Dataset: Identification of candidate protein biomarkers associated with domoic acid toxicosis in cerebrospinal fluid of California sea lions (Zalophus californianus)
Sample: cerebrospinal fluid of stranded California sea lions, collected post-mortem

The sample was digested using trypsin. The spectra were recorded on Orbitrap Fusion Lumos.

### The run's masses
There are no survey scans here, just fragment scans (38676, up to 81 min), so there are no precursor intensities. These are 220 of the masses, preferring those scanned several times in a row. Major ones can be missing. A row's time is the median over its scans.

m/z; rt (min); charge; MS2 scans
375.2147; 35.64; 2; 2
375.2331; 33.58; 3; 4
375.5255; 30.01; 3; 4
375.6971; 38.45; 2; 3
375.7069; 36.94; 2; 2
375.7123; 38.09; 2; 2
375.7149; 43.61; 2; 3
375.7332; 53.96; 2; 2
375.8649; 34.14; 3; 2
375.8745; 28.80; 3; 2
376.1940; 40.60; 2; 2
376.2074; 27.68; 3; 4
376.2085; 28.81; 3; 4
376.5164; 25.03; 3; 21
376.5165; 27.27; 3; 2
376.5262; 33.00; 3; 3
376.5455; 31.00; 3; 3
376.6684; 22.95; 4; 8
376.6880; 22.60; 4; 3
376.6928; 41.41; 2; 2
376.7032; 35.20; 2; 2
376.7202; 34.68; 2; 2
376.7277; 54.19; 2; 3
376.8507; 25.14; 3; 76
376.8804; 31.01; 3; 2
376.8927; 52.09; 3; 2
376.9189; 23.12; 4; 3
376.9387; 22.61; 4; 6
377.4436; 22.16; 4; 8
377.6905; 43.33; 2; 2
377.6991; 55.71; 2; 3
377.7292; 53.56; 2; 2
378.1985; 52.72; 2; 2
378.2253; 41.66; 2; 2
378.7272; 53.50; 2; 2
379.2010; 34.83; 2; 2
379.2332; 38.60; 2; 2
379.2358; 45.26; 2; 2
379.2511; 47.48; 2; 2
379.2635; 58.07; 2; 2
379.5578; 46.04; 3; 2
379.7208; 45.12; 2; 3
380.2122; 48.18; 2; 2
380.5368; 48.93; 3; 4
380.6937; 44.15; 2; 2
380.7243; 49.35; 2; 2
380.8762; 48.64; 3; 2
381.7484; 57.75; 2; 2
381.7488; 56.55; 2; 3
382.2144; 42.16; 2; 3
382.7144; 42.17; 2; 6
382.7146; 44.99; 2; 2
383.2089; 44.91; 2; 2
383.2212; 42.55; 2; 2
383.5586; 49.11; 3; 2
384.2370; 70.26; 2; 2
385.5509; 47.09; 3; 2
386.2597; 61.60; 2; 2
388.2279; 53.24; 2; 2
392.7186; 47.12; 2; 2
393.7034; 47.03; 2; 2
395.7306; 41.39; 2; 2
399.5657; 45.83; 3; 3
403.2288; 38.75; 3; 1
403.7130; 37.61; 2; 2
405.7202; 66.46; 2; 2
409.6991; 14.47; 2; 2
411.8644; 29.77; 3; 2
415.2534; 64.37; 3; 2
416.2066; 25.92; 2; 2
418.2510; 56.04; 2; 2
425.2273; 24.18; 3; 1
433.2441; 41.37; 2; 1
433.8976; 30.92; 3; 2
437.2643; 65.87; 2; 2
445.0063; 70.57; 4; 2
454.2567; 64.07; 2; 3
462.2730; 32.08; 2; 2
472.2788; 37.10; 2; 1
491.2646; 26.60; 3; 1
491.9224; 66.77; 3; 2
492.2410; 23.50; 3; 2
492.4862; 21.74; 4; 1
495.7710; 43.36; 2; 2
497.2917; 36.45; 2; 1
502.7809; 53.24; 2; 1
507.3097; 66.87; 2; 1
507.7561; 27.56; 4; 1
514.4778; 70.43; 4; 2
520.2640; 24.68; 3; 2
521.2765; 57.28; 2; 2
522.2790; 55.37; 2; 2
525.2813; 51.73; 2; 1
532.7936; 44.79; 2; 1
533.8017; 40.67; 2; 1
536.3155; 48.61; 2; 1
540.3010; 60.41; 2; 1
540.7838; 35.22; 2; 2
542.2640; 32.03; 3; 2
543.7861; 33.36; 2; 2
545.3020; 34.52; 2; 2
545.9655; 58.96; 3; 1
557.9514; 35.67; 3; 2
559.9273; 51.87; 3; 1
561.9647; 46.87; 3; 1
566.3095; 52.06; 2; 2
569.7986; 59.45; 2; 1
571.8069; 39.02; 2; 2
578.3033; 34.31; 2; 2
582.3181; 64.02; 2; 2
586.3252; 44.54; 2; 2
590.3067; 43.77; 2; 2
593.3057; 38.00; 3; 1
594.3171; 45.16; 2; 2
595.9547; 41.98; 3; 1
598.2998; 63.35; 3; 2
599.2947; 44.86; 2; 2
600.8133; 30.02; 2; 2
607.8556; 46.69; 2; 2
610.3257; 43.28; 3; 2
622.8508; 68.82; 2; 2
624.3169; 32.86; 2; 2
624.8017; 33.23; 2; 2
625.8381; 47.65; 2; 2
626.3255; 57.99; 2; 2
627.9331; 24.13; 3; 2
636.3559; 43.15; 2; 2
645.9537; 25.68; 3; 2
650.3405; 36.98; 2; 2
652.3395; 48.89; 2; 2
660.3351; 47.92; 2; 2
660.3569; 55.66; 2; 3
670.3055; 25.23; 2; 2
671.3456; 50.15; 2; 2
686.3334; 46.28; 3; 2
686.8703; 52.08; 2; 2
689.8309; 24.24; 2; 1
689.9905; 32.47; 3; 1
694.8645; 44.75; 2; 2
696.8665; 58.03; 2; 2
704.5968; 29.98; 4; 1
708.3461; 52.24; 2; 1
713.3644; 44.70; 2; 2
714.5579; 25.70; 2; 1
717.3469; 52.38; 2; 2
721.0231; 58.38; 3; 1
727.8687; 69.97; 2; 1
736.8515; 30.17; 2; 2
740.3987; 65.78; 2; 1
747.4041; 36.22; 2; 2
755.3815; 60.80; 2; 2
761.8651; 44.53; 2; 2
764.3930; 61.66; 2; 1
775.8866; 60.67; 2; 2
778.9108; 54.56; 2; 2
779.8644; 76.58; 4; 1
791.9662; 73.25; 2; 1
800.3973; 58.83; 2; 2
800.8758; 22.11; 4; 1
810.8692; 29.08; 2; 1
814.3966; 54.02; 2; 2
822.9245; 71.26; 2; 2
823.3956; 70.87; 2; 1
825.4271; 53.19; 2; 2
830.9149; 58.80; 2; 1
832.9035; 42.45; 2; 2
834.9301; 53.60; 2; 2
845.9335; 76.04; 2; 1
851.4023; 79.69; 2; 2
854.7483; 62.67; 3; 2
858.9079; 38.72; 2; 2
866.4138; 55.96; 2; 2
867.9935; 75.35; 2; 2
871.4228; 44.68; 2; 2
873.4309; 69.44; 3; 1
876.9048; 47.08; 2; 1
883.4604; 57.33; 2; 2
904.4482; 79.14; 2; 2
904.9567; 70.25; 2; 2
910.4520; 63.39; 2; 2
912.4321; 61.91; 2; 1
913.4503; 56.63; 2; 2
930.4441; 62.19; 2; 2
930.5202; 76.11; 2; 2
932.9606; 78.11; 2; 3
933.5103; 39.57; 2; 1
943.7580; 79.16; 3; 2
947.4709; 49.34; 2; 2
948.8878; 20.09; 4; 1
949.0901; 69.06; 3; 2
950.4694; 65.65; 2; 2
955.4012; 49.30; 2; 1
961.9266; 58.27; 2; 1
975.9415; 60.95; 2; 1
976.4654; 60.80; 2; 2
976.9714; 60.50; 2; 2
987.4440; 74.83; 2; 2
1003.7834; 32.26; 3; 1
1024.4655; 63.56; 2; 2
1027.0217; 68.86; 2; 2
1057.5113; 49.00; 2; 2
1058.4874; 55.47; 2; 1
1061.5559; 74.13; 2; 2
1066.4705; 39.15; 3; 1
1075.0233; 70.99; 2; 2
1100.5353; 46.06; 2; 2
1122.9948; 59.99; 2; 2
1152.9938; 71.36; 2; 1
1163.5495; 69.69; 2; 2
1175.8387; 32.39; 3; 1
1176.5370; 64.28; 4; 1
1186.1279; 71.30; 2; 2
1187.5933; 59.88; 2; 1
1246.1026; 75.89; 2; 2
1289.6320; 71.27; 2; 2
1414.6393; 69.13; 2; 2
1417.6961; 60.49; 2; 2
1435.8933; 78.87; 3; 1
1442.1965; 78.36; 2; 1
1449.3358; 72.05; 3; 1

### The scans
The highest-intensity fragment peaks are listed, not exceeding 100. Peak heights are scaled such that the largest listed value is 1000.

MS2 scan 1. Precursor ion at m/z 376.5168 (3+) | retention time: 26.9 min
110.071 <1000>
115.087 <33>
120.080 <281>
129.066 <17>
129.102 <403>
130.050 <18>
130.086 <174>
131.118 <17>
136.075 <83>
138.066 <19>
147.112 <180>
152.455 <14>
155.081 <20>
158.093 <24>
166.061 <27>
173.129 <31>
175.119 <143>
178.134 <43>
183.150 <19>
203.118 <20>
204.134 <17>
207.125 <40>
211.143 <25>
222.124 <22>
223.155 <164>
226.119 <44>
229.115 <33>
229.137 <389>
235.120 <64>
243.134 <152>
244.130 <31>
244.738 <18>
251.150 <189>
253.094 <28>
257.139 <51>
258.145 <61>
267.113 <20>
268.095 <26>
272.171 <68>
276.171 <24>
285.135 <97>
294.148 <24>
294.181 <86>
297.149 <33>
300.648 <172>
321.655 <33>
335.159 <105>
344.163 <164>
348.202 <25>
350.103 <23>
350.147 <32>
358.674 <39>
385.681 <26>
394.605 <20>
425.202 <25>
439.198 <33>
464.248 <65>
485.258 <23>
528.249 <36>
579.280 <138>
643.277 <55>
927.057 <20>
Matched peaks:
* 110.071 = imm H
* 120.080 = imm F
* 129.102 = y(1)-H2O
* 130.086 = y(1)-NH3
* 147.112 = y(1)
* 183.150 = int. LP-CO
* 207.125 = int. PH-CO
* 211.143 = int. LP
* 223.155 = a(2)
* 235.120 = int. PH
* 243.134 = b(4)^2+
* 251.150 = b(2)
* 253.094 = int. HD
* 276.171 = y(2)-H2O
* 294.181 = y(2)
* 300.648 = b(5)^2+
* 335.159 = b(6)-H2O^2+
* 344.163 = b(6)^2+
* 348.202 = b(3)
* 350.103 = int. DSM[+15.9949]
* 350.147 = int. PHD
* 439.198 = y(7)^2+
* 464.248 = y(4)-CH4SO
* 485.258 = b(4)
* 528.249 = y(4)
* 579.280 = y(5)-CH4SO
* 643.277 = y(5)
Call: HLPHDSM[+15.9949]FK
P(correct): 0.99

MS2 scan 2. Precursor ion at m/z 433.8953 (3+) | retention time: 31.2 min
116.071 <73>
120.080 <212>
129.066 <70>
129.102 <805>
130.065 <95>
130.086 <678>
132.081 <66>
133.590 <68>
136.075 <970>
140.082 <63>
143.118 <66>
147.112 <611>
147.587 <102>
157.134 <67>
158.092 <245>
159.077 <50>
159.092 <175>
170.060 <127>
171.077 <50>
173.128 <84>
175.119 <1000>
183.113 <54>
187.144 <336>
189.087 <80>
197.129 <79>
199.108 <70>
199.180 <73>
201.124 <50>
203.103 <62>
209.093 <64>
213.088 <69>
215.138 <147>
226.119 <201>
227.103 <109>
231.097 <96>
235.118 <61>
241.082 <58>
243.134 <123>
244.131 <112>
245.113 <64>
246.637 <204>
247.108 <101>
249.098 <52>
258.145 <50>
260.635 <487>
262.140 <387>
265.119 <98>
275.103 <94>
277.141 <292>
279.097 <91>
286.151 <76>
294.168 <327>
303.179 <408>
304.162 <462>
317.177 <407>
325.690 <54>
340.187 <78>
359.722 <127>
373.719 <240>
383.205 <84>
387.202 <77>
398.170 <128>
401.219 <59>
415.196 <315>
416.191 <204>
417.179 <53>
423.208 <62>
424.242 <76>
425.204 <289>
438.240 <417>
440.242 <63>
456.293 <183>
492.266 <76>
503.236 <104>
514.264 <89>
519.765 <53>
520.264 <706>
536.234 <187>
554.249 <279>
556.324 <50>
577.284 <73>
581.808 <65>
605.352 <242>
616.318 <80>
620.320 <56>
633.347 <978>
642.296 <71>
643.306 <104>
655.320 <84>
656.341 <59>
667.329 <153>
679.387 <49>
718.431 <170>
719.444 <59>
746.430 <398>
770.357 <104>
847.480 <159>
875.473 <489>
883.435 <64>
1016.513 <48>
Matched peaks:
* 129.102 = y(1)-H2O
* 130.086 = y(1)-NH3
* 136.075 = imm Y
* 147.112 = y(1)
* 147.587 = b(2)^2+
* 199.108 = int. PE-CO
* 209.093 = int. PE-H2O
* 215.138 = int. EL-CO
* 227.103 = int. PE
* 243.134 = int. EL
* 244.131 = y(2)-H2O
* 245.113 = y(2)-NH3
* 260.635 = b(4)^2+
* 262.140 = y(2)
* 277.141 = b(2)-NH3
* 279.097 = int. YD
* 294.168 = b(2)
* 317.177 = b(5)^2+
* 340.187 = int. PEL
* 373.719 = b(6)^2+
* 383.205 = int. RPE
* 425.204 = y(3)
* 438.240 = b(7)^2+
* 492.266 = a(4)
* 503.236 = b(4)-NH3
* 520.264 = b(4)
* 536.234 = y(4)-H2O
* 554.249 = y(4)
* 577.284 = b(9)^2+
* 581.808 = y(9)^2+
* 605.352 = a(5)
* 616.318 = b(5)-NH3
* 633.347 = b(5)
* 667.329 = y(5)
* 718.431 = a(6)
* 746.430 = b(6)
* 847.480 = a(7)
* 875.473 = b(7)
Call: HRPELIEYDK
P(correct): 0.99

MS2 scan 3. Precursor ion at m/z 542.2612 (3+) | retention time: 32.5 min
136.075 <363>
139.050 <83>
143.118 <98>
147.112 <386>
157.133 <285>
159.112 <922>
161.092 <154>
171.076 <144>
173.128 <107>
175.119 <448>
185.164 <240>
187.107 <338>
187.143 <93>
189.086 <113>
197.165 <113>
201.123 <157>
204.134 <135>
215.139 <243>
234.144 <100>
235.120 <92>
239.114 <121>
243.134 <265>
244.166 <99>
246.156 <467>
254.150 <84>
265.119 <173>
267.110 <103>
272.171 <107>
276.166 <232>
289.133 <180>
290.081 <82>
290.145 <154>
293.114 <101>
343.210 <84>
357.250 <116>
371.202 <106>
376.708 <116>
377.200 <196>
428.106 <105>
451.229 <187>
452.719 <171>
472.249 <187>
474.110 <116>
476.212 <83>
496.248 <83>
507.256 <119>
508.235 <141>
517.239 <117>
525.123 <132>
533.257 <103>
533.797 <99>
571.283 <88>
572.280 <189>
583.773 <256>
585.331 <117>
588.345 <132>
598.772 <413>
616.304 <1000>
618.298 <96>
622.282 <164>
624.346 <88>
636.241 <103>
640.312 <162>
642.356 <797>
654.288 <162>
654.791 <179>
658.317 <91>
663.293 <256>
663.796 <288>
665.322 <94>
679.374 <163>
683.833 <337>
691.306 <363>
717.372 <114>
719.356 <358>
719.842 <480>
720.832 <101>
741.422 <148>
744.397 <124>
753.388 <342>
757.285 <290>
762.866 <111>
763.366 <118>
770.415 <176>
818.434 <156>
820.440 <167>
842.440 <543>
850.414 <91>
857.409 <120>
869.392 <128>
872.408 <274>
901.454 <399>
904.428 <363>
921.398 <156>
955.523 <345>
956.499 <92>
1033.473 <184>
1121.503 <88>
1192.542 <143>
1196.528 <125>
Matched peaks:
* 136.075 = imm Y
* 159.112 = a(2)
* 175.119 = y(1)
* 187.107 = b(2)
* 276.166 = y(2)
* 452.719 = y(7)^2+
* 508.235 = y(8)-H2O^2+
* 517.239 = y(8)^2+
* 598.772 = y(9)^2+
* 616.304 = y(5)
* 654.288 = y(10)-H2O^2+
* 654.791 = y(10)-H2O^2+ 13C
* 663.293 = y(10)^2+
* 663.796 = y(10)^2+ 13C
* 744.397 = y(6)
* 904.428 = y(7)
* 1033.473 = y(8)
* 1196.528 = y(9)
Call: SVIEYEC[+57.0215]KPNETR
P(correct): 0.99

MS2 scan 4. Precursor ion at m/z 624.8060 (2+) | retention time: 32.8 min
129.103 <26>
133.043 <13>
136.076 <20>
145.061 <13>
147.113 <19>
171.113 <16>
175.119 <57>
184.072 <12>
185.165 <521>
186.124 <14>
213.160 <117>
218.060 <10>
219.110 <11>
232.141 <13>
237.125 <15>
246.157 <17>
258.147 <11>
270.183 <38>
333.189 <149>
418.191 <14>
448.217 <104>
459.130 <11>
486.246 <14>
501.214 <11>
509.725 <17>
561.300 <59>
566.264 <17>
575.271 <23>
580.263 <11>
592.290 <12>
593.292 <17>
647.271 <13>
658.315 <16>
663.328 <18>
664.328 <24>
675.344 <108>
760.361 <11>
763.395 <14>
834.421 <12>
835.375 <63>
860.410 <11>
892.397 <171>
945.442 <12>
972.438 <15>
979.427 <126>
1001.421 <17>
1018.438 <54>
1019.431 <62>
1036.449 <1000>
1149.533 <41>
Matched peaks:
* 133.043 = imm C(cam)
* 145.061 = int. GS
* 171.113 = int. IG
* 175.119 = y(1)
* 185.165 = a(2)
* 213.160 = b(2)
* 218.060 = int. GC[+57.0215]
* 246.157 = y(2)
* 258.147 = int. IGS
* 270.183 = b(3)
* 333.189 = y(3)
* 418.191 = y(7)^2+
* 448.217 = y(4)
* 509.725 = y(10)-H2O^2+
* 561.300 = y(5)
* 566.264 = y(11)-H2O^2+
* 575.271 = y(11)^2+
* 658.315 = y(6)-NH3
* 675.344 = y(6)
* 835.375 = y(7)
* 892.397 = y(8)
* 979.427 = y(9)
* 1018.438 = y(10)-H2O
* 1019.431 = y(10)-NH3
* 1036.449 = y(10)
* 1149.533 = y(11)
Call: VIGSGC[+57.0215]NLDSAR
P(correct): 0.99

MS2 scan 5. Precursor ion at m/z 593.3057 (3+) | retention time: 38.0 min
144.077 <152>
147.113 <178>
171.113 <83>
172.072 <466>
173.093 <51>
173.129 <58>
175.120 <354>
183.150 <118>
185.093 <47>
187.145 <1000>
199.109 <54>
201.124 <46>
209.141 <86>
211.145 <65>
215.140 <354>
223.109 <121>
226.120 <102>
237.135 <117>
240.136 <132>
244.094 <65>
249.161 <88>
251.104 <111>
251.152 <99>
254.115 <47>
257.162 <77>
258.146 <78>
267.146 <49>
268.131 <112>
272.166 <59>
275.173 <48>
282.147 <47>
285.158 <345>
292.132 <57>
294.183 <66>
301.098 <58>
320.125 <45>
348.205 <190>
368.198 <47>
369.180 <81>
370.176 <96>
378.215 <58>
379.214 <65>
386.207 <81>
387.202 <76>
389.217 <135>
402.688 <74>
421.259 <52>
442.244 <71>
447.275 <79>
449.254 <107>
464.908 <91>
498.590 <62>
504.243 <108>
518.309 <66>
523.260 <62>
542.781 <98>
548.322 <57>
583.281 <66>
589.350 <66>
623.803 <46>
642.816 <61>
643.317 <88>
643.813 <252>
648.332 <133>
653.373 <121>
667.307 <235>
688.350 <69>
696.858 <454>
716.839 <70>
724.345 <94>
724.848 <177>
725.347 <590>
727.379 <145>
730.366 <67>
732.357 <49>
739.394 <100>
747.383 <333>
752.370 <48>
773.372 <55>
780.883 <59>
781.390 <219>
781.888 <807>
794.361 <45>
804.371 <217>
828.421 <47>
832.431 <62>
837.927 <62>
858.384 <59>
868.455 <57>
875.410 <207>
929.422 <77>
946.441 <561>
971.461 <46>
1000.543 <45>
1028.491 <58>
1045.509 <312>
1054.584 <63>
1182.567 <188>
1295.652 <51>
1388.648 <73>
Matched peaks:
* 144.077 = a(2)
* 147.113 = y(1)
* 172.072 = b(2)
* 257.162 = a(3)
* 258.146 = y(2)-NH3
* 267.146 = b(3)-H2O
* 268.131 = b(3)-NH3
* 275.173 = y(2)
* 285.158 = b(3)
* 348.205 = int. PLH
* 368.198 = b(4)-H2O
* 369.180 = b(4)-NH3
* 386.207 = b(4)
* 389.217 = y(3)
* 402.688 = y(6)^2+
* 421.259 = int. LHVA
* 447.275 = int. PLHV
* 449.254 = int. TPLH
* 498.590 = y(13)^3+
* 504.243 = y(4)
* 518.309 = int. PLHVA
* 523.260 = y(9)^2+
* 583.281 = y(10)-NH3^2+
* 589.350 = int. PLHVAA
* 648.332 = y(11)^2+
* 667.307 = y(5)
* 688.350 = y(12)-NH3^2+
* 696.858 = y(12)^2+
* 747.383 = y(13)^2+
* 752.370 = b(14)^2+
* 804.371 = y(6)
* 832.431 = y(15)^2+
* 858.384 = y(7)-NH3
* 875.410 = y(7)
* 929.422 = y(8)-NH3
* 946.441 = y(8)
* 1028.491 = y(9)-NH3
* 1045.509 = y(9)
* 1182.567 = y(10)
* 1295.652 = y(11)
Call: NGLTPLHVAAHYDNQK
P(correct): 0.99

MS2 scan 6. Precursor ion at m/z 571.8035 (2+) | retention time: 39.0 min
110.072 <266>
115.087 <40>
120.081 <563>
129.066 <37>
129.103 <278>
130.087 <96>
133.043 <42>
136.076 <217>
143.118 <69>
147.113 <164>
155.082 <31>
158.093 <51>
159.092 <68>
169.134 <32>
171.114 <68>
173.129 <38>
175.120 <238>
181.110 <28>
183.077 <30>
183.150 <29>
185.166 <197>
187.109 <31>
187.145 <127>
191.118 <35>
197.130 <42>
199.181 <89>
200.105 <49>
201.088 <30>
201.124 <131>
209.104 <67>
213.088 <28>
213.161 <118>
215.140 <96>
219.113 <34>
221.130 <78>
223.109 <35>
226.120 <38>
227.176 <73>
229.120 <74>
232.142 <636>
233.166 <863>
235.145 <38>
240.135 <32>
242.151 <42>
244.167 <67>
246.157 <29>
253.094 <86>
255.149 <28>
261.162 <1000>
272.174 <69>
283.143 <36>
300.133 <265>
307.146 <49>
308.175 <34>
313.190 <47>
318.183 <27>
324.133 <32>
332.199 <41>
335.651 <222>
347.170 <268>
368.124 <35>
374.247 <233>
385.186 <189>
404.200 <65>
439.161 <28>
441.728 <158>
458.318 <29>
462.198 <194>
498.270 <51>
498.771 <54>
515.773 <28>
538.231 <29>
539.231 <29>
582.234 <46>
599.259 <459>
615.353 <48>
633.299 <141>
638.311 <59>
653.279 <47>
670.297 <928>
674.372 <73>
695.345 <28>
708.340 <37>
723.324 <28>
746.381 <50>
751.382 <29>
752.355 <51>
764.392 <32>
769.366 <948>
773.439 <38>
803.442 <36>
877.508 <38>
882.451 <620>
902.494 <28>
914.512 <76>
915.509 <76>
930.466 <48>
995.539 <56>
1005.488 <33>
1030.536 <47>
Matched peaks:
* 110.072 = imm H
* 120.081 = imm F
* 143.118 = int. VA-CO
* 158.093 = y(1)-NH3
* 171.114 = int. VA
* 175.120 = y(1)
* 181.110 = int. AH-CO
* 185.166 = int. IV-CO
* 199.181 = int. LI-CO
* 209.104 = int. AH
* 213.161 = int. IV
* 227.176 = int. LI
* 232.142 = y(2)
* 233.166 = a(2)
* 253.094 = int. HD
* 261.162 = b(2)
* 300.133 = y(5)^2+
* 308.175 = int. VAH
* 324.133 = int. AHD
* 335.651 = y(6)^2+
* 347.170 = y(3)
* 368.124 = int. HDD
* 374.247 = b(3)
* 385.186 = y(7)^2+
* 439.161 = int. AHDD
* 441.728 = y(8)^2+
* 462.198 = y(4)
* 498.270 = y(9)^2+
* 498.771 = y(9)^2+ 13C
* 582.234 = y(5)-NH3
* 599.259 = y(5)
* 670.297 = y(6)
* 769.366 = y(7)
* 882.451 = y(8)
* 995.539 = y(9)
Call: FLIVAHDDGR
P(correct): 0.99

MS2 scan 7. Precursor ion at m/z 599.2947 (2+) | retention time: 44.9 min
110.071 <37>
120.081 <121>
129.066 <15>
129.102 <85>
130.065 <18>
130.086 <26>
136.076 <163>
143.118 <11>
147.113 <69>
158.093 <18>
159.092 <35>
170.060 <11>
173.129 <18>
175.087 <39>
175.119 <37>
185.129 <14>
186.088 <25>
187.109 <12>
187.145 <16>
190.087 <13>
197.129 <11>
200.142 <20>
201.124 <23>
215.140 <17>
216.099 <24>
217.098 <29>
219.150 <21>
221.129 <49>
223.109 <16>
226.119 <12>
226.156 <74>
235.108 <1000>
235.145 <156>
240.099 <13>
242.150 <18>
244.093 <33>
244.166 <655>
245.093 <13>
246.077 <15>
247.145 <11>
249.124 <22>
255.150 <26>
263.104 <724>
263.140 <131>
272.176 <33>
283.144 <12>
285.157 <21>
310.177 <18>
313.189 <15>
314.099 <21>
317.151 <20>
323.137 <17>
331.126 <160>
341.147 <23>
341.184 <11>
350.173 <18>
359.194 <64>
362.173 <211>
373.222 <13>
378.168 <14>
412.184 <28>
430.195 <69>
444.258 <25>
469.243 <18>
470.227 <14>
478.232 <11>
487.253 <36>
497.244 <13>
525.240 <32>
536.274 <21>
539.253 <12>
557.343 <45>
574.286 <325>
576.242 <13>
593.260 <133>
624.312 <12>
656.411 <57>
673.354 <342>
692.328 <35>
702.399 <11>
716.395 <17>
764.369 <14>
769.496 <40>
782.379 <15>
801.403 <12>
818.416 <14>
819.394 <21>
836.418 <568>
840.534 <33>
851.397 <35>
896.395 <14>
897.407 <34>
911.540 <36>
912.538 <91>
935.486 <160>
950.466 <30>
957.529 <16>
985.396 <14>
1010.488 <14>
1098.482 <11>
Matched peaks:
* 120.081 = imm F
* 129.102 = y(1)-H2O
* 130.086 = y(1)-NH3
* 136.076 = imm Y
* 147.113 = y(1)
* 187.109 = int. VS
* 216.099 = int. SQ
* 219.150 = int. FV-CO
* 226.156 = y(2)-H2O
* 235.108 = a(2)
* 235.145 = int. VY-CO
* 244.093 = int. QD
* 244.166 = y(2)
* 245.093 = b(2)-H2O
* 247.145 = int. FV
* 263.104 = b(2)
* 263.140 = int. VY
* 331.126 = int. SQD
* 341.147 = int. QDP
* 341.184 = y(3)-H2O
* 350.173 = int. YVS
* 359.194 = y(3)
* 362.173 = b(3)
* 469.243 = y(4)-H2O
* 470.227 = y(4)-NH3
* 478.232 = int. YVSQ
* 487.253 = y(4)
* 497.244 = a(4)
* 525.240 = b(4)
* 574.286 = y(5)
* 624.312 = b(5)
* 673.354 = y(6)
* 818.416 = y(7)-H2O
* 819.394 = y(7)-NH3
* 836.418 = y(7)
* 935.486 = y(8)
Call: DFVYVSQDPK
P(correct): 0.99
Another precursor seems to contribute: ETQALVLAPTR, charge 2, m/z 599.85; its peaks: y(1) 175.119, y(3) 373.222, b(4) 430.195, y(4) 444.258, y(5) 557.343, y(6) 656.411, y(7) 769.496, y(8) 840.534

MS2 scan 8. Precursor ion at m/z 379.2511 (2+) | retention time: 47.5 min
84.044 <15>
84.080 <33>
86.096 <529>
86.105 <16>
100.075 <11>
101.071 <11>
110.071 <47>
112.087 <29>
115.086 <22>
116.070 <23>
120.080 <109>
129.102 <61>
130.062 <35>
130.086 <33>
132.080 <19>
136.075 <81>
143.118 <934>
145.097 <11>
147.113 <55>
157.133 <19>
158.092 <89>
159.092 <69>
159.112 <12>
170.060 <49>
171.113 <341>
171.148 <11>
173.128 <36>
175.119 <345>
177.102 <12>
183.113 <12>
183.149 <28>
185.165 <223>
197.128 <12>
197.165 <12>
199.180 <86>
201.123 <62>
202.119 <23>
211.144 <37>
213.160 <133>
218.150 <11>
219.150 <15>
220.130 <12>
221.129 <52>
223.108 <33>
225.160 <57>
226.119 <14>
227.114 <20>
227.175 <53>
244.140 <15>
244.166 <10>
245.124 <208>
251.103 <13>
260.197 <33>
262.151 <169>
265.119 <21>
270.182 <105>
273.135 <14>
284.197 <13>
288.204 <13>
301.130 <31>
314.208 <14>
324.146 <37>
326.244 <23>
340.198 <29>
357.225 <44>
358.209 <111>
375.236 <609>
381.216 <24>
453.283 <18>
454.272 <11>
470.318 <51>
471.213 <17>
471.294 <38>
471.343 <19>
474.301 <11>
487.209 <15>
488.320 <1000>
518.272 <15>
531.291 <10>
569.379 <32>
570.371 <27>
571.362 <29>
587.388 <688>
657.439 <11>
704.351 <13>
Matched peaks:
* 86.096 = imm L/I
* 112.087 = imm R-NH3
* 143.118 = a(2)
* 158.092 = y(1)-NH3
* 171.113 = b(2)
* 173.128 = int. LS-CO
* 175.119 = y(1)
* 183.113 = int. LS-H2O
* 185.165 = int. LV-CO
* 199.180 = int. LL-CO
* 201.123 = int. LS
* 213.160 = int. LV
* 227.175 = int. LL
* 244.140 = y(2)-H2O
* 245.124 = y(2)-NH3
* 262.151 = y(2)
* 270.182 = b(3)
* 314.208 = int. LLS
* 326.244 = int. LVL
* 357.225 = y(3)-H2O
* 358.209 = y(3)-NH3
* 375.236 = y(3)
* 471.294 = y(4)-NH3
* 488.320 = y(4)
* 569.379 = y(5)-H2O
* 587.388 = y(5)
Call: GLVLLSR
P(correct): 0.98

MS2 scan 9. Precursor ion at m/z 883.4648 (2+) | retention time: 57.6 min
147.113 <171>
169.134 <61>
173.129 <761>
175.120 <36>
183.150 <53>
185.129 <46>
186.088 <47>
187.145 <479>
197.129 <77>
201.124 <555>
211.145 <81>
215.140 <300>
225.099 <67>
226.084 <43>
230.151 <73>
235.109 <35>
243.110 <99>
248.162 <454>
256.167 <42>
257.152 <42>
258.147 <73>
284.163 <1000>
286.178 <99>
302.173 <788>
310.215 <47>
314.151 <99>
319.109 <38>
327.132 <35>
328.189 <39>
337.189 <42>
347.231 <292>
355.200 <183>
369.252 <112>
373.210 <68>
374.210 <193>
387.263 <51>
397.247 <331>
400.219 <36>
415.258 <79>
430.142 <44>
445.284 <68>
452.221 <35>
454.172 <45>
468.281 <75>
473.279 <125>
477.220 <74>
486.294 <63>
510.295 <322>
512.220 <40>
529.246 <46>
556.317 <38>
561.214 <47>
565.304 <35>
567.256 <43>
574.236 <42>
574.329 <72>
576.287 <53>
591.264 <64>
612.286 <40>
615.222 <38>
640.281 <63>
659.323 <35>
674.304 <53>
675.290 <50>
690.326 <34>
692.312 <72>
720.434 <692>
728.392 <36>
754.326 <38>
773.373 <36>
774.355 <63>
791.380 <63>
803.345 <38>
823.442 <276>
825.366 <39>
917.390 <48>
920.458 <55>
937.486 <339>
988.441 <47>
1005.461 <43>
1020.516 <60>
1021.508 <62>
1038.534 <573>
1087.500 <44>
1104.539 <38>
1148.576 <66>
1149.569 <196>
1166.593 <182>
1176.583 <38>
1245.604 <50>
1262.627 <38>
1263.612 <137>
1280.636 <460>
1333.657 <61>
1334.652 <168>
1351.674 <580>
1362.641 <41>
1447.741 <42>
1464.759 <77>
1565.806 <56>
Matched peaks:
* 147.113 = y(1)
* 173.129 = a(2)
* 183.150 = int. PL-CO
* 185.129 = int. IA
* 186.088 = int. AN
* 187.145 = int. IT-CO
* 197.129 = int. IT-H2O
* 201.124 = b(2)
* 211.145 = int. PL
* 215.140 = int. IT
* 230.151 = y(2)-H2O
* 243.110 = int. NQ
* 248.162 = y(2)
* 284.163 = b(3)-H2O
* 286.178 = int. TIA
* 302.173 = b(3)
* 319.109 = int. TNC
* 347.231 = y(3)
* 374.210 = int. PLY
* 387.263 = a(4)
* 397.247 = b(4)-H2O
* 400.219 = int. TIAN
* 415.258 = b(4)
* 468.281 = b(5)-H2O
* 473.279 = int. PLYV
* 477.220 = int. CPLY
* 486.294 = b(5)
* 510.295 = y(4)
* 574.329 = int. PLYVT
* 720.434 = y(6)
* 728.392 = b(7)
* 823.442 = y(7)
* 920.458 = y(8)-NH3
* 937.486 = y(8)
* 1020.516 = y(9)-H2O
* 1021.508 = y(9)-NH3
* 1038.534 = y(9)
* 1148.576 = y(10)-H2O
* 1149.569 = y(10)-NH3
* 1166.593 = y(10)
* 1262.627 = y(11)-H2O
* 1263.612 = y(11)-NH3
* 1280.636 = y(11)
* 1333.657 = y(12)-H2O
* 1334.652 = y(12)-NH3
* 1351.674 = y(12)
* 1447.741 = y(13)-NH3
* 1464.759 = y(13)
* 1565.806 = y(14)
Call: SITIANQTNCPLYVTK
P(correct): 0.99

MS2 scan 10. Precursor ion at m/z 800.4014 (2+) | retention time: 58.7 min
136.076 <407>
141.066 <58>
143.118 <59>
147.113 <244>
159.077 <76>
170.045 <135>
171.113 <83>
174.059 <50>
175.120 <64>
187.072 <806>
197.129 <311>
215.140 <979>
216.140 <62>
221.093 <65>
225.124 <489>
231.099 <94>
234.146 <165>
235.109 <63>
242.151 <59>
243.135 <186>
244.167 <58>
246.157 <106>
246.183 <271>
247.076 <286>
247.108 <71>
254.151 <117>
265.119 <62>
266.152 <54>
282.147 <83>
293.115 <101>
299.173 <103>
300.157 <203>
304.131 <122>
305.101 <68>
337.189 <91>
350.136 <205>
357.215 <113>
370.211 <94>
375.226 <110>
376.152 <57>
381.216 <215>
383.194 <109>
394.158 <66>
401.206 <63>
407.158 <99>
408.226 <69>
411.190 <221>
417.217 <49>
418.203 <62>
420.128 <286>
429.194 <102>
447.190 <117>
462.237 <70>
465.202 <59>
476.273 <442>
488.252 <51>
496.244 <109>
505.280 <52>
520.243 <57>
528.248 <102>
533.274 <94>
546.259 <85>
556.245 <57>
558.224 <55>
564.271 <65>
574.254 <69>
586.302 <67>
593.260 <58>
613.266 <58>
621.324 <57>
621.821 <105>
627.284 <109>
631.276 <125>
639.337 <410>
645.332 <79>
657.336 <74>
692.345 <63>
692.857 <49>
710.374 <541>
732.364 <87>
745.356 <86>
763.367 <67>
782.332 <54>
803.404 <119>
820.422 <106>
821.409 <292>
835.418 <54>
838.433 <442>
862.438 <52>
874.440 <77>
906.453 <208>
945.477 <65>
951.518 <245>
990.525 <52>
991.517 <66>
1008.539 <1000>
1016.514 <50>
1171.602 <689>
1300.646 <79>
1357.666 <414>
Matched peaks:
* 136.076 = imm Y
* 143.118 = int. LG-CO
* 147.113 = y(1)
* 159.077 = int. GE-CO
* 171.113 = int. LG
* 187.072 = int. GE
* 215.140 = a(2)
* 221.093 = int. YG
* 225.124 = b(2)-H2O
* 231.099 = int. TE
* 235.109 = int. AY
* 242.151 = int. LQ
* 243.135 = b(2)
* 246.183 = y(2)
* 247.108 = int. YT-H2O
* 265.119 = int. YT
* 282.147 = b(3)-H2O
* 293.115 = int. EY
* 299.173 = int. GLQ
* 300.157 = b(3)
* 350.136 = int. GEY
* 357.215 = y(3)-H2O
* 370.211 = int. GLQA
* 375.226 = y(3)
* 407.158 = int. GEYG
* 411.190 = b(4)-H2O
* 462.237 = int. YGLQ
* 465.202 = int. AYTE
* 476.273 = y(4)
* 574.254 = b(5)-H2O
* 586.302 = y(10)^2+
* 621.324 = y(5)-H2O
* 631.276 = b(6)-H2O
* 639.337 = y(5)
* 710.374 = y(6)
* 820.422 = y(7)-H2O
* 821.409 = y(7)-NH3
* 838.433 = y(7)
* 951.518 = y(8)
* 990.525 = y(9)-H2O
* 991.517 = y(9)-NH3
* 1008.539 = y(9)
* 1171.602 = y(10)
* 1300.646 = y(11)
* 1357.666 = y(12)
Call: ELGEYGLQAYTEVK
P(correct): 0.99
Another precursor seems to contribute: LAAC[+57.0215]GPPPAAPPAAAAAAAASGVAGDAR, charge 3, m/z 800.74; its peaks: y(1) 175.120, y(2) 246.157, y(4) 418.203, y(7) 645.332, y(8) 732.364, y(9) 803.404, b(9) 835.418, y(10) 874.440, b(10) 906.453, y(11) 945.477, y(12) 1016.514

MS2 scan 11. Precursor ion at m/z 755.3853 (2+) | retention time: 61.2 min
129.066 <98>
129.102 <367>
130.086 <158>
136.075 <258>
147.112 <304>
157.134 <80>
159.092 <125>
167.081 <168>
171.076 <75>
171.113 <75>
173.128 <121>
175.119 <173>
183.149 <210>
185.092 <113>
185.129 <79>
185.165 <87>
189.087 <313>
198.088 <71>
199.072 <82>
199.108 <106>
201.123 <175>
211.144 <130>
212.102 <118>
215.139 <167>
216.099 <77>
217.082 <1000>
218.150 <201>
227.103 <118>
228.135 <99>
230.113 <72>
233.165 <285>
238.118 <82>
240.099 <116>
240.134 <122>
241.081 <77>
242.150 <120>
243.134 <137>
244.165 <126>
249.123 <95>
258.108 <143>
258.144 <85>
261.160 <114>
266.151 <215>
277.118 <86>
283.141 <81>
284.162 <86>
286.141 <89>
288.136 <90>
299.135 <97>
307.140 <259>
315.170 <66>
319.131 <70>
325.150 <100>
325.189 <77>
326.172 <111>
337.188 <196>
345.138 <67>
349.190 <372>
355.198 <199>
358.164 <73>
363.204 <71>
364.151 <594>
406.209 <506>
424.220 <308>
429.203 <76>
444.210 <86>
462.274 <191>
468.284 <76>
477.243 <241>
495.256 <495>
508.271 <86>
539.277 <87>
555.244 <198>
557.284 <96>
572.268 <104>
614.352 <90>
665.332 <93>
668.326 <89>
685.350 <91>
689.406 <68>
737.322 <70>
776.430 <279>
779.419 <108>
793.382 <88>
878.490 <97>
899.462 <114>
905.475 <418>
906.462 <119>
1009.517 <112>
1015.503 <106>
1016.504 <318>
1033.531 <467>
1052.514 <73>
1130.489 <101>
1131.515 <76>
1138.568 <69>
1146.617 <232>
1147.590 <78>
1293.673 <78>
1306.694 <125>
Matched peaks:
* 129.102 = y(1)-H2O
* 130.086 = y(1)-NH3
* 147.112 = y(1)
* 189.087 = a(2)
* 199.072 = b(2)-H2O
* 201.123 = y(2)-NH3
* 217.082 = b(2)
* 218.150 = y(2)
* 345.138 = int. QES
* 349.190 = y(3)
* 364.151 = b(3)
* 444.210 = int. ESNL
* 462.274 = y(4)
* 508.271 = y(9)-H2O^2+
* 689.406 = y(6)
* 776.430 = y(7)
* 905.475 = y(8)
* 1016.504 = y(9)-NH3
* 1033.531 = y(9)
* 1146.617 = y(10)
* 1293.673 = y(11)
Call: SEFLQESNLIMAK
P(correct): 0.99

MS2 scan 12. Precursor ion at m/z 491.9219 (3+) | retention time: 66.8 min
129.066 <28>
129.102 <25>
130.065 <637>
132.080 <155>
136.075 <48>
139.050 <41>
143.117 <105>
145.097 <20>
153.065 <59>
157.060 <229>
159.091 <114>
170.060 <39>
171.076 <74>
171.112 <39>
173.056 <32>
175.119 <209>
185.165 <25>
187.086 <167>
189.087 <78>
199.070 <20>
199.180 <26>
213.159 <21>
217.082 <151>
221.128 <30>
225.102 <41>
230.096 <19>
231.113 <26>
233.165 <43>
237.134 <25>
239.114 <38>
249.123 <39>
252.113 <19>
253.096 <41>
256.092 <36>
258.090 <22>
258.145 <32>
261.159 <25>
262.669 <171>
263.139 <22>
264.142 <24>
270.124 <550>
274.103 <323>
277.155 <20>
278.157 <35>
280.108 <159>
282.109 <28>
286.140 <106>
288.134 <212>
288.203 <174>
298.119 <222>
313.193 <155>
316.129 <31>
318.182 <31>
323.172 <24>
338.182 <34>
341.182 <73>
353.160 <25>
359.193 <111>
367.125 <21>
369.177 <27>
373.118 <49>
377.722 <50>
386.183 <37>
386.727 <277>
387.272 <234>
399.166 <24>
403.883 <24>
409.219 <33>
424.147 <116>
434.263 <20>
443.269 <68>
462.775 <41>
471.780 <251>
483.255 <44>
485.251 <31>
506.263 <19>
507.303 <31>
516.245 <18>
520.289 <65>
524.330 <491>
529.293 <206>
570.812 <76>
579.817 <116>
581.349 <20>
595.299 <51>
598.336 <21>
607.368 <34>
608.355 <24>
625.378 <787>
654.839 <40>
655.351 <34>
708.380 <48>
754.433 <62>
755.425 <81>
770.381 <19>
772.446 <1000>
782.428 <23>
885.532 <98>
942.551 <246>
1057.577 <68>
Matched peaks:
* 143.117 = int. GL-CO
* 159.091 = imm W
* 171.112 = int. GL
* 173.056 = int. DG
* 175.119 = y(1)
* 185.165 = int. VL-CO
* 189.087 = int. TD-CO
* 199.070 = int. TD-H2O
* 213.159 = int. VL
* 217.082 = int. TD
* 221.128 = int. FT-CO
* 231.113 = int. FT-H2O
* 233.165 = int. LF-CO
* 237.134 = int. HV
* 239.114 = int. TH
* 249.123 = int. FT
* 256.092 = int. TDG-H2O
* 261.159 = int. LF
* 262.669 = y(4)^2+
* 274.103 = int. TDG
* 286.140 = int. DGL
* 288.134 = a(2)
* 288.203 = y(2)
* 298.119 = b(2)-H2O
* 313.193 = y(5)^2+
* 316.129 = b(2)
* 318.182 = int. GLF
* 338.182 = int. THV
* 377.722 = y(6)-H2O^2+
* 386.183 = int. FTH
* 386.727 = y(6)^2+
* 387.272 = y(3)
* 399.166 = b(3)-H2O
* 434.263 = y(7)-H2O^2+
* 443.269 = y(7)^2+
* 462.775 = y(8)-H2O^2+
* 471.780 = y(8)^2+
* 485.251 = int. FTHV
* 507.303 = y(4)-NH3
* 520.289 = y(9)-H2O^2+
* 524.330 = y(4)
* 529.293 = y(9)^2+
* 570.812 = y(10)-H2O^2+
* 579.817 = y(10)^2+
* 607.368 = y(5)-H2O
* 608.355 = y(5)-NH3
* 625.378 = y(5)
* 754.433 = y(6)-H2O
* 755.425 = y(6)-NH3
* 772.446 = y(6)
* 885.532 = y(7)
* 942.551 = y(8)
* 1057.577 = y(9)
Call: EWTDGLFTHVLR
P(correct): 0.99

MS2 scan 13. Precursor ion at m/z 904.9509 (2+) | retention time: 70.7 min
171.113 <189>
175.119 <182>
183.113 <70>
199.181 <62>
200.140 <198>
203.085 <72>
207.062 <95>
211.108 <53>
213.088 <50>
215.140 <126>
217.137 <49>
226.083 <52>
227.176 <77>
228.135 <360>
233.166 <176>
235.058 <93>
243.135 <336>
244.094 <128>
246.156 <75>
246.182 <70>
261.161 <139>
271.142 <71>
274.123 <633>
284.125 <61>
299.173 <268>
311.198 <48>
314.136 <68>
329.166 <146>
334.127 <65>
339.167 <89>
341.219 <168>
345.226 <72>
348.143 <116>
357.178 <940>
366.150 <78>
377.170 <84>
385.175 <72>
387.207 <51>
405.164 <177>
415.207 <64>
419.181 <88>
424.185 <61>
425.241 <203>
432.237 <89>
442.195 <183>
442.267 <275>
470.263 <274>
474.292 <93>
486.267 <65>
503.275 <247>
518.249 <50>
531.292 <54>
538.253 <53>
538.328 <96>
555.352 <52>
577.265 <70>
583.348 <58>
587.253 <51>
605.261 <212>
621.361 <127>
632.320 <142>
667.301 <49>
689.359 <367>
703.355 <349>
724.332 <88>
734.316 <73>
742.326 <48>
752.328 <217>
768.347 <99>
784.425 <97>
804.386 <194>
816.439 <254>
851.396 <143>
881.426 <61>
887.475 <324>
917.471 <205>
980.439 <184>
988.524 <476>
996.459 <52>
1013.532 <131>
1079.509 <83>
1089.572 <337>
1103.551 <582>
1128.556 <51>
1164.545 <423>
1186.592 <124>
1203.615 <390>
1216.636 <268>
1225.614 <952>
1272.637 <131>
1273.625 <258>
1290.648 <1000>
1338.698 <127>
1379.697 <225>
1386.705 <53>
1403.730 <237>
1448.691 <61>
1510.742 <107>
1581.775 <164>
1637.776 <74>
Matched peaks:
* 175.119 = y(1)
* 200.140 = a(2)
* 211.108 = b(2)-NH3
* 228.135 = b(2)
* 299.173 = b(3)
* 345.226 = y(3)
* 531.292 = y(5)
* 689.359 = y(7)
* 804.386 = y(8)
* 917.471 = y(9)
* 1103.551 = y(10)
* 1216.636 = y(11)
* 1379.697 = y(12)
* 1510.742 = y(13)
* 1581.775 = y(14)
Call: VQAMYIWIDGTGEGLR
P(correct): 0.90

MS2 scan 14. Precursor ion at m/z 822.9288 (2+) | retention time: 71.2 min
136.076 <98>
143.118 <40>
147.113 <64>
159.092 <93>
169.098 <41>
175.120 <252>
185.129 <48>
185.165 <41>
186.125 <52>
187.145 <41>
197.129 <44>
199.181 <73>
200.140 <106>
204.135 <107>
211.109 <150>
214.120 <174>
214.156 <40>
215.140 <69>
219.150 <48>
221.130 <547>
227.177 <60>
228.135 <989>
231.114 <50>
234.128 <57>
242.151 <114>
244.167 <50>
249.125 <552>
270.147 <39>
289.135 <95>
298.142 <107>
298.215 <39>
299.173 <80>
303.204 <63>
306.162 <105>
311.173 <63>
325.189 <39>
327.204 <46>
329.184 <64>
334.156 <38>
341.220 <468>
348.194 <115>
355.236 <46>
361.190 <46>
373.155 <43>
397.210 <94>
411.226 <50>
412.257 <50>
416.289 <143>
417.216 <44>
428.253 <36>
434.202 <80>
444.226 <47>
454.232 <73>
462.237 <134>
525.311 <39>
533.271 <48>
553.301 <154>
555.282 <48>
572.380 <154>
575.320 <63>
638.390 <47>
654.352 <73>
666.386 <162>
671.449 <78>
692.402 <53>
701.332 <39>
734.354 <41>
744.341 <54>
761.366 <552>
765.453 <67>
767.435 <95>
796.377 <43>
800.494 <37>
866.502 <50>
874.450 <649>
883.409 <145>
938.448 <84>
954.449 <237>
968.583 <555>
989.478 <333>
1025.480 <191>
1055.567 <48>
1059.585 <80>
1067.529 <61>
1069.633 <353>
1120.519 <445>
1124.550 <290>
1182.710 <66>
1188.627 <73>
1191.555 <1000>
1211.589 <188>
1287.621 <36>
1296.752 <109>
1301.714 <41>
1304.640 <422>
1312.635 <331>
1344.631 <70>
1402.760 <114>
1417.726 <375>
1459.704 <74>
Matched peaks:
* 175.120 = y(1)
* 185.129 = int. IA
* 199.181 = int. LI-CO
* 200.140 = a(2)
* 211.109 = b(2)-NH3
* 214.156 = int. QL-CO
* 227.177 = int. LI
* 228.135 = b(2)
* 242.151 = int. QL
* 298.215 = int. LIA
* 341.220 = b(3)
* 355.236 = int. QLI
* 434.202 = y(4)
* 533.271 = y(5)
* 744.341 = y(7)-NH3
* 761.366 = y(7)
* 874.450 = y(8)
* 989.478 = y(9)
* 1120.519 = y(10)
* 1191.555 = y(11)
* 1287.621 = y(12)-NH3
* 1304.640 = y(12)
* 1417.726 = y(13)
Call: VQLIAMDLPMVSGDR
P(correct): 0.99
Another precursor seems to contribute: WFTSGLASNSSWFR, charge 2, m/z 823.40; its peaks: b(2) 334.156, y(6) 796.377, y(7) 883.409, y(8) 954.449, y(9) 1067.529, y(10) 1124.550, y(11) 1211.589, y(12) 1312.635, y(13) 1459.704

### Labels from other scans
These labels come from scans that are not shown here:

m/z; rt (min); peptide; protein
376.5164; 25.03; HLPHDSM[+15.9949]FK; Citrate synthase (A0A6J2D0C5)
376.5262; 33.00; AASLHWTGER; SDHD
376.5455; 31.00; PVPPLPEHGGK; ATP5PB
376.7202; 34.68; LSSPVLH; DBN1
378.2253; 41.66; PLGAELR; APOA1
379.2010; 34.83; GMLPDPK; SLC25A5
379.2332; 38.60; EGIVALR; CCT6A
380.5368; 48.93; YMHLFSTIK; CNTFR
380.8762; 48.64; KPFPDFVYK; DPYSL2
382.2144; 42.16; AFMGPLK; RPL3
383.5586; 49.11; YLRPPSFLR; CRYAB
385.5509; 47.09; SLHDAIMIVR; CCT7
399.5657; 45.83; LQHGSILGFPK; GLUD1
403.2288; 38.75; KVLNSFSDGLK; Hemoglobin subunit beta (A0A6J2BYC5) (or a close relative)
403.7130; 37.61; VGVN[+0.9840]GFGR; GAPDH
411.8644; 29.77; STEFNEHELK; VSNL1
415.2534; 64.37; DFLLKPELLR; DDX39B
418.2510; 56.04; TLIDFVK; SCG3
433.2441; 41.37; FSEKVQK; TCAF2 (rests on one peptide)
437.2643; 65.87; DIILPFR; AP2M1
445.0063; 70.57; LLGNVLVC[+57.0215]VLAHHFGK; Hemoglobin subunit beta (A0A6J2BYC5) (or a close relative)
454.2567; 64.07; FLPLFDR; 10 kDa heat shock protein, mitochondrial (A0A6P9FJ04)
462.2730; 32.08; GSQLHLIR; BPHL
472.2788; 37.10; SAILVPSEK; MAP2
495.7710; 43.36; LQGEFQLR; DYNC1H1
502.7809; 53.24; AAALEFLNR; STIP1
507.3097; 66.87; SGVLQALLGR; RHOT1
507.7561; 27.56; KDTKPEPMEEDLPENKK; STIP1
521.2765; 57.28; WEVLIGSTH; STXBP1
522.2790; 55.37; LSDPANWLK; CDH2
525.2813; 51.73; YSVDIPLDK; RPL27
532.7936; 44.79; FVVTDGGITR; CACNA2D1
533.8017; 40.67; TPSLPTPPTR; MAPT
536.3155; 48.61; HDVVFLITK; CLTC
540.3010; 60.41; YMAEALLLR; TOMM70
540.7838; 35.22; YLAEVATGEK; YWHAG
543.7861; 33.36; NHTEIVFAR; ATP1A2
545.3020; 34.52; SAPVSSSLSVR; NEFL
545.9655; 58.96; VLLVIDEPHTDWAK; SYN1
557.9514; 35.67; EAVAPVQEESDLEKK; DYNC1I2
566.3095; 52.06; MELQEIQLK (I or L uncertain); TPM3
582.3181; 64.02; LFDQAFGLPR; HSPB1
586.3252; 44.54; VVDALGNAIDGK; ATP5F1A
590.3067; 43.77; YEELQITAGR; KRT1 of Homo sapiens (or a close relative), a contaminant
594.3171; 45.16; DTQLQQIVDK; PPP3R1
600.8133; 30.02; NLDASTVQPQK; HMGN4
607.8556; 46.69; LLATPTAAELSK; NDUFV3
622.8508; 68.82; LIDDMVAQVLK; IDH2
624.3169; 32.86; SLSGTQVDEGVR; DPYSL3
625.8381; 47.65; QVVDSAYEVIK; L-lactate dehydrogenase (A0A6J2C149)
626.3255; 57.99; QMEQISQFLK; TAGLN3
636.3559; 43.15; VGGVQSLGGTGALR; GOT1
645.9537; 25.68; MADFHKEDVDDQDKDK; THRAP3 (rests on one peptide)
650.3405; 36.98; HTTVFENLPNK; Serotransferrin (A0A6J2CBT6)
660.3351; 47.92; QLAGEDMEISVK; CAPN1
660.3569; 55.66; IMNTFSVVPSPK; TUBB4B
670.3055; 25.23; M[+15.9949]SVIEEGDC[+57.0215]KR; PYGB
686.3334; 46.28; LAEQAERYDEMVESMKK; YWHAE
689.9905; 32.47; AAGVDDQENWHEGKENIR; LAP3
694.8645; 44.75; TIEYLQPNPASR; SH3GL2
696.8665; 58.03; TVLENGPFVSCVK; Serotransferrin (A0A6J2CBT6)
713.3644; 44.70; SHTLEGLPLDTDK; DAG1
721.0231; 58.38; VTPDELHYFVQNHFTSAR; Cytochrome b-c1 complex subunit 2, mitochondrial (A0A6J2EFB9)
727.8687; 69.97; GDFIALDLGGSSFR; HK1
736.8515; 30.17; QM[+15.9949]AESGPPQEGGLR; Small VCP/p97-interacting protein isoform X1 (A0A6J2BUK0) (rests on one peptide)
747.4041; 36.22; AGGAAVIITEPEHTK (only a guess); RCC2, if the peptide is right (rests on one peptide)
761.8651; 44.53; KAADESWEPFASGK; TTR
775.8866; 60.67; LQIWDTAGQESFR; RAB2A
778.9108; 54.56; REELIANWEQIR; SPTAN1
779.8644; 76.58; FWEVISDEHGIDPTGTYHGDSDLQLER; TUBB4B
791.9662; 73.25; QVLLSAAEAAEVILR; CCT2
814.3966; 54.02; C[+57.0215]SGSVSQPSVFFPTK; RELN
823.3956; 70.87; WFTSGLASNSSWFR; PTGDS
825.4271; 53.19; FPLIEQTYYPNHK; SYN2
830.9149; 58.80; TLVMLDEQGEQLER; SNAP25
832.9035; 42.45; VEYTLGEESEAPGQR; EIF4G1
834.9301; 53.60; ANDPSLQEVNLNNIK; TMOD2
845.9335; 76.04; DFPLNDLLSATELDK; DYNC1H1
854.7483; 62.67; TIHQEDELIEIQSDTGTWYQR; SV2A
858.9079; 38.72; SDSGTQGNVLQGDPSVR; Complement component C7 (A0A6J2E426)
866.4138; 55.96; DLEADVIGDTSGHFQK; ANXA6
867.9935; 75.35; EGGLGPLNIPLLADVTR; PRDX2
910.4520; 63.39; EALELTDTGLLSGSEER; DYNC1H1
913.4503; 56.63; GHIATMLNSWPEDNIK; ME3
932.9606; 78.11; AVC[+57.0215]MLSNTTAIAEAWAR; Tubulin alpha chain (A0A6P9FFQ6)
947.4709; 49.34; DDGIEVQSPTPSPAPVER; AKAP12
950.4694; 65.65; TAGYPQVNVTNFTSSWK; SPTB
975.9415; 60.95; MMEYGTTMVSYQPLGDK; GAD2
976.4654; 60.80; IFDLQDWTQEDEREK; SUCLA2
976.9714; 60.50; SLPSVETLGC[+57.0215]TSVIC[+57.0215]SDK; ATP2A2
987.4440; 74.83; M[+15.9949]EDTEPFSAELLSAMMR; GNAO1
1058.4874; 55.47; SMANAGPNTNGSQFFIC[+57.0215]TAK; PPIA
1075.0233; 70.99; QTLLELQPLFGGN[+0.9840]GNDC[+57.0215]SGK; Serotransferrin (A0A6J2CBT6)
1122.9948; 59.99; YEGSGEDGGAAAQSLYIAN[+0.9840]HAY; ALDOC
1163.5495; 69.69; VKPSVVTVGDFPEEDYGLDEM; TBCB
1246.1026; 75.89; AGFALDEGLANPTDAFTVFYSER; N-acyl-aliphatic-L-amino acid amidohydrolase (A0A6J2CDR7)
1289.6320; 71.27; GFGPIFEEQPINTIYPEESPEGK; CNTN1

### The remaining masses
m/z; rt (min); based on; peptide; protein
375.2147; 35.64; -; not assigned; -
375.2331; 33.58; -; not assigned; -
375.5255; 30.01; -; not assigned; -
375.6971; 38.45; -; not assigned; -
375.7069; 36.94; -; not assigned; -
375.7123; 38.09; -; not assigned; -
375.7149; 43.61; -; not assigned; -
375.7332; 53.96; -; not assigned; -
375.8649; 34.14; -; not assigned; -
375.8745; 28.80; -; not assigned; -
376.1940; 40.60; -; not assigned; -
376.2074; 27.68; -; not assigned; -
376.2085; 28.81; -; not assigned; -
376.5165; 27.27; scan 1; HLPHDSM[+15.9949]FK; Citrate synthase (A0A6J2D0C5)
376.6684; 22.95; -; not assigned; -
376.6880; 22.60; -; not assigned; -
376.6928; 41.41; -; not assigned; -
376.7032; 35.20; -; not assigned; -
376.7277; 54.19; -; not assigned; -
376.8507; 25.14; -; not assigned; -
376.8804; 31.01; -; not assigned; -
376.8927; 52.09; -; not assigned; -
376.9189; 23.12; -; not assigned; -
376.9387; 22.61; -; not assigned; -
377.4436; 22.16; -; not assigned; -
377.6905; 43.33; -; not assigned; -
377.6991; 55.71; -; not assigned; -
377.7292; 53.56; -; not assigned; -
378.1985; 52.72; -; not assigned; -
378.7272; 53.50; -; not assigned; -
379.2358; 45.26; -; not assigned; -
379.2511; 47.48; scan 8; GLVLLSR; CANX
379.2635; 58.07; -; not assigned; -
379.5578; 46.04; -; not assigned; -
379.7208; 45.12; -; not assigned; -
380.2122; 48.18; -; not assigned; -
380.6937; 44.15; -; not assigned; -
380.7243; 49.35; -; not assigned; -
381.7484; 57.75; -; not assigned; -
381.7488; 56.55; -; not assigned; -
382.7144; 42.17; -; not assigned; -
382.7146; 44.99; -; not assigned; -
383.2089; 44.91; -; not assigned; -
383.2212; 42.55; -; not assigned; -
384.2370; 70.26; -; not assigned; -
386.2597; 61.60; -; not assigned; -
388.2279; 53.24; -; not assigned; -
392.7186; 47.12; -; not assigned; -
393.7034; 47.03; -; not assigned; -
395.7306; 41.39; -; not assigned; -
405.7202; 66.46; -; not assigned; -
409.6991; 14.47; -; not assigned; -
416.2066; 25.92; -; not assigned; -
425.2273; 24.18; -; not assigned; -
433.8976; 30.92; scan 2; HRPELIEYDK; ACTN4
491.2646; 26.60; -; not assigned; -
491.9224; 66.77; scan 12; EWTDGLFTHVLR; DYNC1H1
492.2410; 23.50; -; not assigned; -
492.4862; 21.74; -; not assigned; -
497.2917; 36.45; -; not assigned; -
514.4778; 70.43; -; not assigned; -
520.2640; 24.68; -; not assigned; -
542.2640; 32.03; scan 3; SVIEYEC[+57.0215]KPNETR; CNRIP1
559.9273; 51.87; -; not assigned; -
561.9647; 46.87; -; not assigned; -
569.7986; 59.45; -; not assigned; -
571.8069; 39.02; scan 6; FLIVAHDDGR; FSCN1
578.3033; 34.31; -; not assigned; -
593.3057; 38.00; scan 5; NGLTPLHVAAHYDNQK; ANK2
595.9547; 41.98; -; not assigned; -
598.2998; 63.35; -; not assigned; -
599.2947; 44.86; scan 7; DFVYVSQDPK; HADHB
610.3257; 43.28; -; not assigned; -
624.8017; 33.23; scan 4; VIGSGC[+57.0215]NLDSAR; LDHB
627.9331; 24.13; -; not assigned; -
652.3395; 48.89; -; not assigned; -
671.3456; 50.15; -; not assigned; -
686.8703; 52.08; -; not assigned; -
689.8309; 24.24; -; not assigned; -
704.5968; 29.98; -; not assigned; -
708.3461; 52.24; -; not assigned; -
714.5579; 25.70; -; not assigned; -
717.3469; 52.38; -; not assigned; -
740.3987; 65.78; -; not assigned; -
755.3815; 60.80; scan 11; SEFLQESNLIMAK; TTC7B
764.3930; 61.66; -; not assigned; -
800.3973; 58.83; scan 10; ELGEYGLQAYTEVK; ALDH2
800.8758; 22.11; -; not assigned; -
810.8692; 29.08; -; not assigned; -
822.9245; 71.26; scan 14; VQLIAMDLPMVSGDR; Sodium channel protein (A0A6P9FJ43)
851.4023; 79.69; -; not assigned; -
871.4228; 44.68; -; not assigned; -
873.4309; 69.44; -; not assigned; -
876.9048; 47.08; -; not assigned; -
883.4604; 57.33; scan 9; SITIANQTNCPLYVTK; DPYSL2
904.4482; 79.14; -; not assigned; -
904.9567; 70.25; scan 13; VQAMYIWIDGTGEGLR; GLUL
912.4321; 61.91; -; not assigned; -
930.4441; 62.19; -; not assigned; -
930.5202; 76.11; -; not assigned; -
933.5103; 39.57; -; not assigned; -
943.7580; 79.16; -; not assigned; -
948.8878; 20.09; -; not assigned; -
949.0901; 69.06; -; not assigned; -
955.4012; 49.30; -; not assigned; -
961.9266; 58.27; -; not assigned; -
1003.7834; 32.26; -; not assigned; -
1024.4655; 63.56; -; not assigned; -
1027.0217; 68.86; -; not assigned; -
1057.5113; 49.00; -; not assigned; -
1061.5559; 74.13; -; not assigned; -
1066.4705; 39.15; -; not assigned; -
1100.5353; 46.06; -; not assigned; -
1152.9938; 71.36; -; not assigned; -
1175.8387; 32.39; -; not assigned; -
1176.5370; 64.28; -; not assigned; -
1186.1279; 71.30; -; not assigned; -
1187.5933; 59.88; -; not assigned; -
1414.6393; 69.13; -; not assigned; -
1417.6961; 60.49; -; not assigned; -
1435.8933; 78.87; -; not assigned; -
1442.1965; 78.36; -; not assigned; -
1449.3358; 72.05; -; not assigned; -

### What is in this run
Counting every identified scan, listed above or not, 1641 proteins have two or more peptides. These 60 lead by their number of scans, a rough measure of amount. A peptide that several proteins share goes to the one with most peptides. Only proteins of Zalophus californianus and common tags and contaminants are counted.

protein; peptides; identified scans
Albumin (ALB, A0A6J2DJK1); 99; 408
Tubulin beta chain (TUBB4B, A0A6J2ES56); 79; 213
Spectrin alpha chain, non-erythrocytic 1 (SPTAN1, A0A6J2F0Q8); 137; 191
Tubulin alpha chain (LOC113922330, A0A6P9FFQ6); 57; 171
Hemoglobin subunit beta (LOC113914336, A0A6J2BYC5); 29; 167
Hemoglobin subunit alpha (HBA1, A0A6J2EM93); 33; 164
Complement C3 (C3, A0A6J2C6Z1); 98; 157
Spectrin beta chain (SPTBN1, A0A6J2FE33); 100; 136
Clusterin (CLU, A0A6J2DAG9); 27; 127
Actin, cytoplasmic 1 (ACTB, A0A6J2ER79); 31; 120
Inositol 1,4,5-trisphosphate receptor (ITPR1, A0A6J2CJB1); 85; 117
Clathrin heavy chain (CLTC, A0A6J2FLB4); 79; 116
Cytoplasmic dynein 1 heavy chain 1 (DYNC1H1, A0A6J2B1C6); 105; 113
Fructose-bisphosphate aldolase (ALDOC, A0A6J2FPD2); 42; 112
Transthyretin (TTR, A0A6J2BQ58); 21; 103
Serotransferrin (LOC113916747, A0A6J2CBT6); 42; 100
Glyceraldehyde-3-phosphate dehydrogenase (GAPDH, A0A6J2D4H4); 26; 97
Creatine kinase B-type (CKB, A0A6J2B855); 26; 91
Apolipoprotein E (APOE, Q7M2U7); 29; 89
Heat shock protein HSP 90-alpha (HSP90AA1, A0A6P9F9S7); 58; 88
Sodium/potassium-transporting ATPase subunit alpha (ATP1A2, A0A6P9EYB7); 45; 83
Pyruvate kinase (PKM, A0A6J2BA97); 43; 83
ATP synthase subunit beta (ATP5F1B, A0A6J2D3T0); 36; 79
Dihydropyrimidinase-related protein 2 (DPYSL2, A0A6J2DK85); 31; 79
Syntaxin-binding protein 1 (STXBP1, A0A6P9FFN3); 41; 69
Ankyrin-2 isoform X1 (ANK2, A0A6P9FIP4); 54; 68
Complement C4-B-like (LOC113927201, A0A6J2DQU4); 55; 67
Spectrin beta chain (SPTBN2, A0A6P9EVW2); 52; 64
phosphopyruvate hydratase (ENO1, A0A6J2ENP1); 26; 64
14-3-3 protein epsilon (YWHAE, A0A6J2FNK4); 21; 63
Prostaglandin-H2 D-isomerase (PTGDS, A0A6J2EY39); 14; 63
Fibronectin (FN1, A0A6J2CPG5); 48; 59
Dynamin-1 (DNM1, A0A6J2ETG5); 45; 59
ATP synthase subunit alpha (ATP5F1A, A0A6J2BIK1); 28; 59
Myosin-10 (MYH10, A0A6J2FNI1); 50; 57
Apolipoprotein A-I (APOA1, A0A6J2BWZ3); 33; 57
Glucose-6-phosphate isomerase (GPI, A0A6J2F081); 29; 54
L-lactate dehydrogenase (LDHB, A0A6J2D2V7); 24; 54
Microtubule-associated protein 1B isoform X1 (MAP1B, A0A6J2E0P3); 43; 53
Aconitate hydratase, mitochondrial (ACO2, A0A6J2D1M8); 33; 53
Heat shock cognate 71 kDa protein (HSPA8, A0A6P9EV16); 28; 53
Glial fibrillary acidic protein (LOC113907962, A0A6J2AXR3); 31; 51
Triosephosphate isomerase (TPI1, A0A6J2CYD1); 18; 51
Ubiquitin-like modifier-activating enzyme 1 (UBA1, A0A6J2E4P4); 39; 49
hexokinase (HK1, A0A6J2DCL2); 37; 49
Plectin (PLEC, A0A6J2E8Z3); 47; 48
Neural cell adhesion molecule 1 (NCAM1, A0A6J2BWV3); 29; 48
phosphopyruvate hydratase (ENO2, A0A6J2D4R7); 21; 48
60 kDa heat shock protein, mitochondrial (HSPD1, A0A6J2CU05); 31; 47
Citrate synthase (CS, A0A6J2D0C5); 20; 47
Calcium-transporting ATPase (ATP2B2, A0A6J2C7R5); 31; 46
ADP/ATP translocase (SLC25A5, A0A6J2E8G8); 28; 46
AP complex subunit beta (AP2B1, A0A6J2FL26); 39; 45
Contactin-1 (CNTN1, A0A6J2D2P5); 33; 45
Alpha-1,4 glucan phosphorylase (PYGB, A0A6J2FCW8); 30; 45
Fructose-bisphosphate aldolase (ALDOA, A0A6J2EEC3); 22; 45
Myelin basic protein (LOC113912685, A0A6J2BJE3); 9; 45
Synapsin-1 (SYN1, A0A6J2E2W3); 28; 44
Rab GDP dissociation inhibitor (GDI1, A0A6J2ECI9); 27; 42
Vesicle-fusing ATPase (NSF, A0A6J2FLY2); 31; 41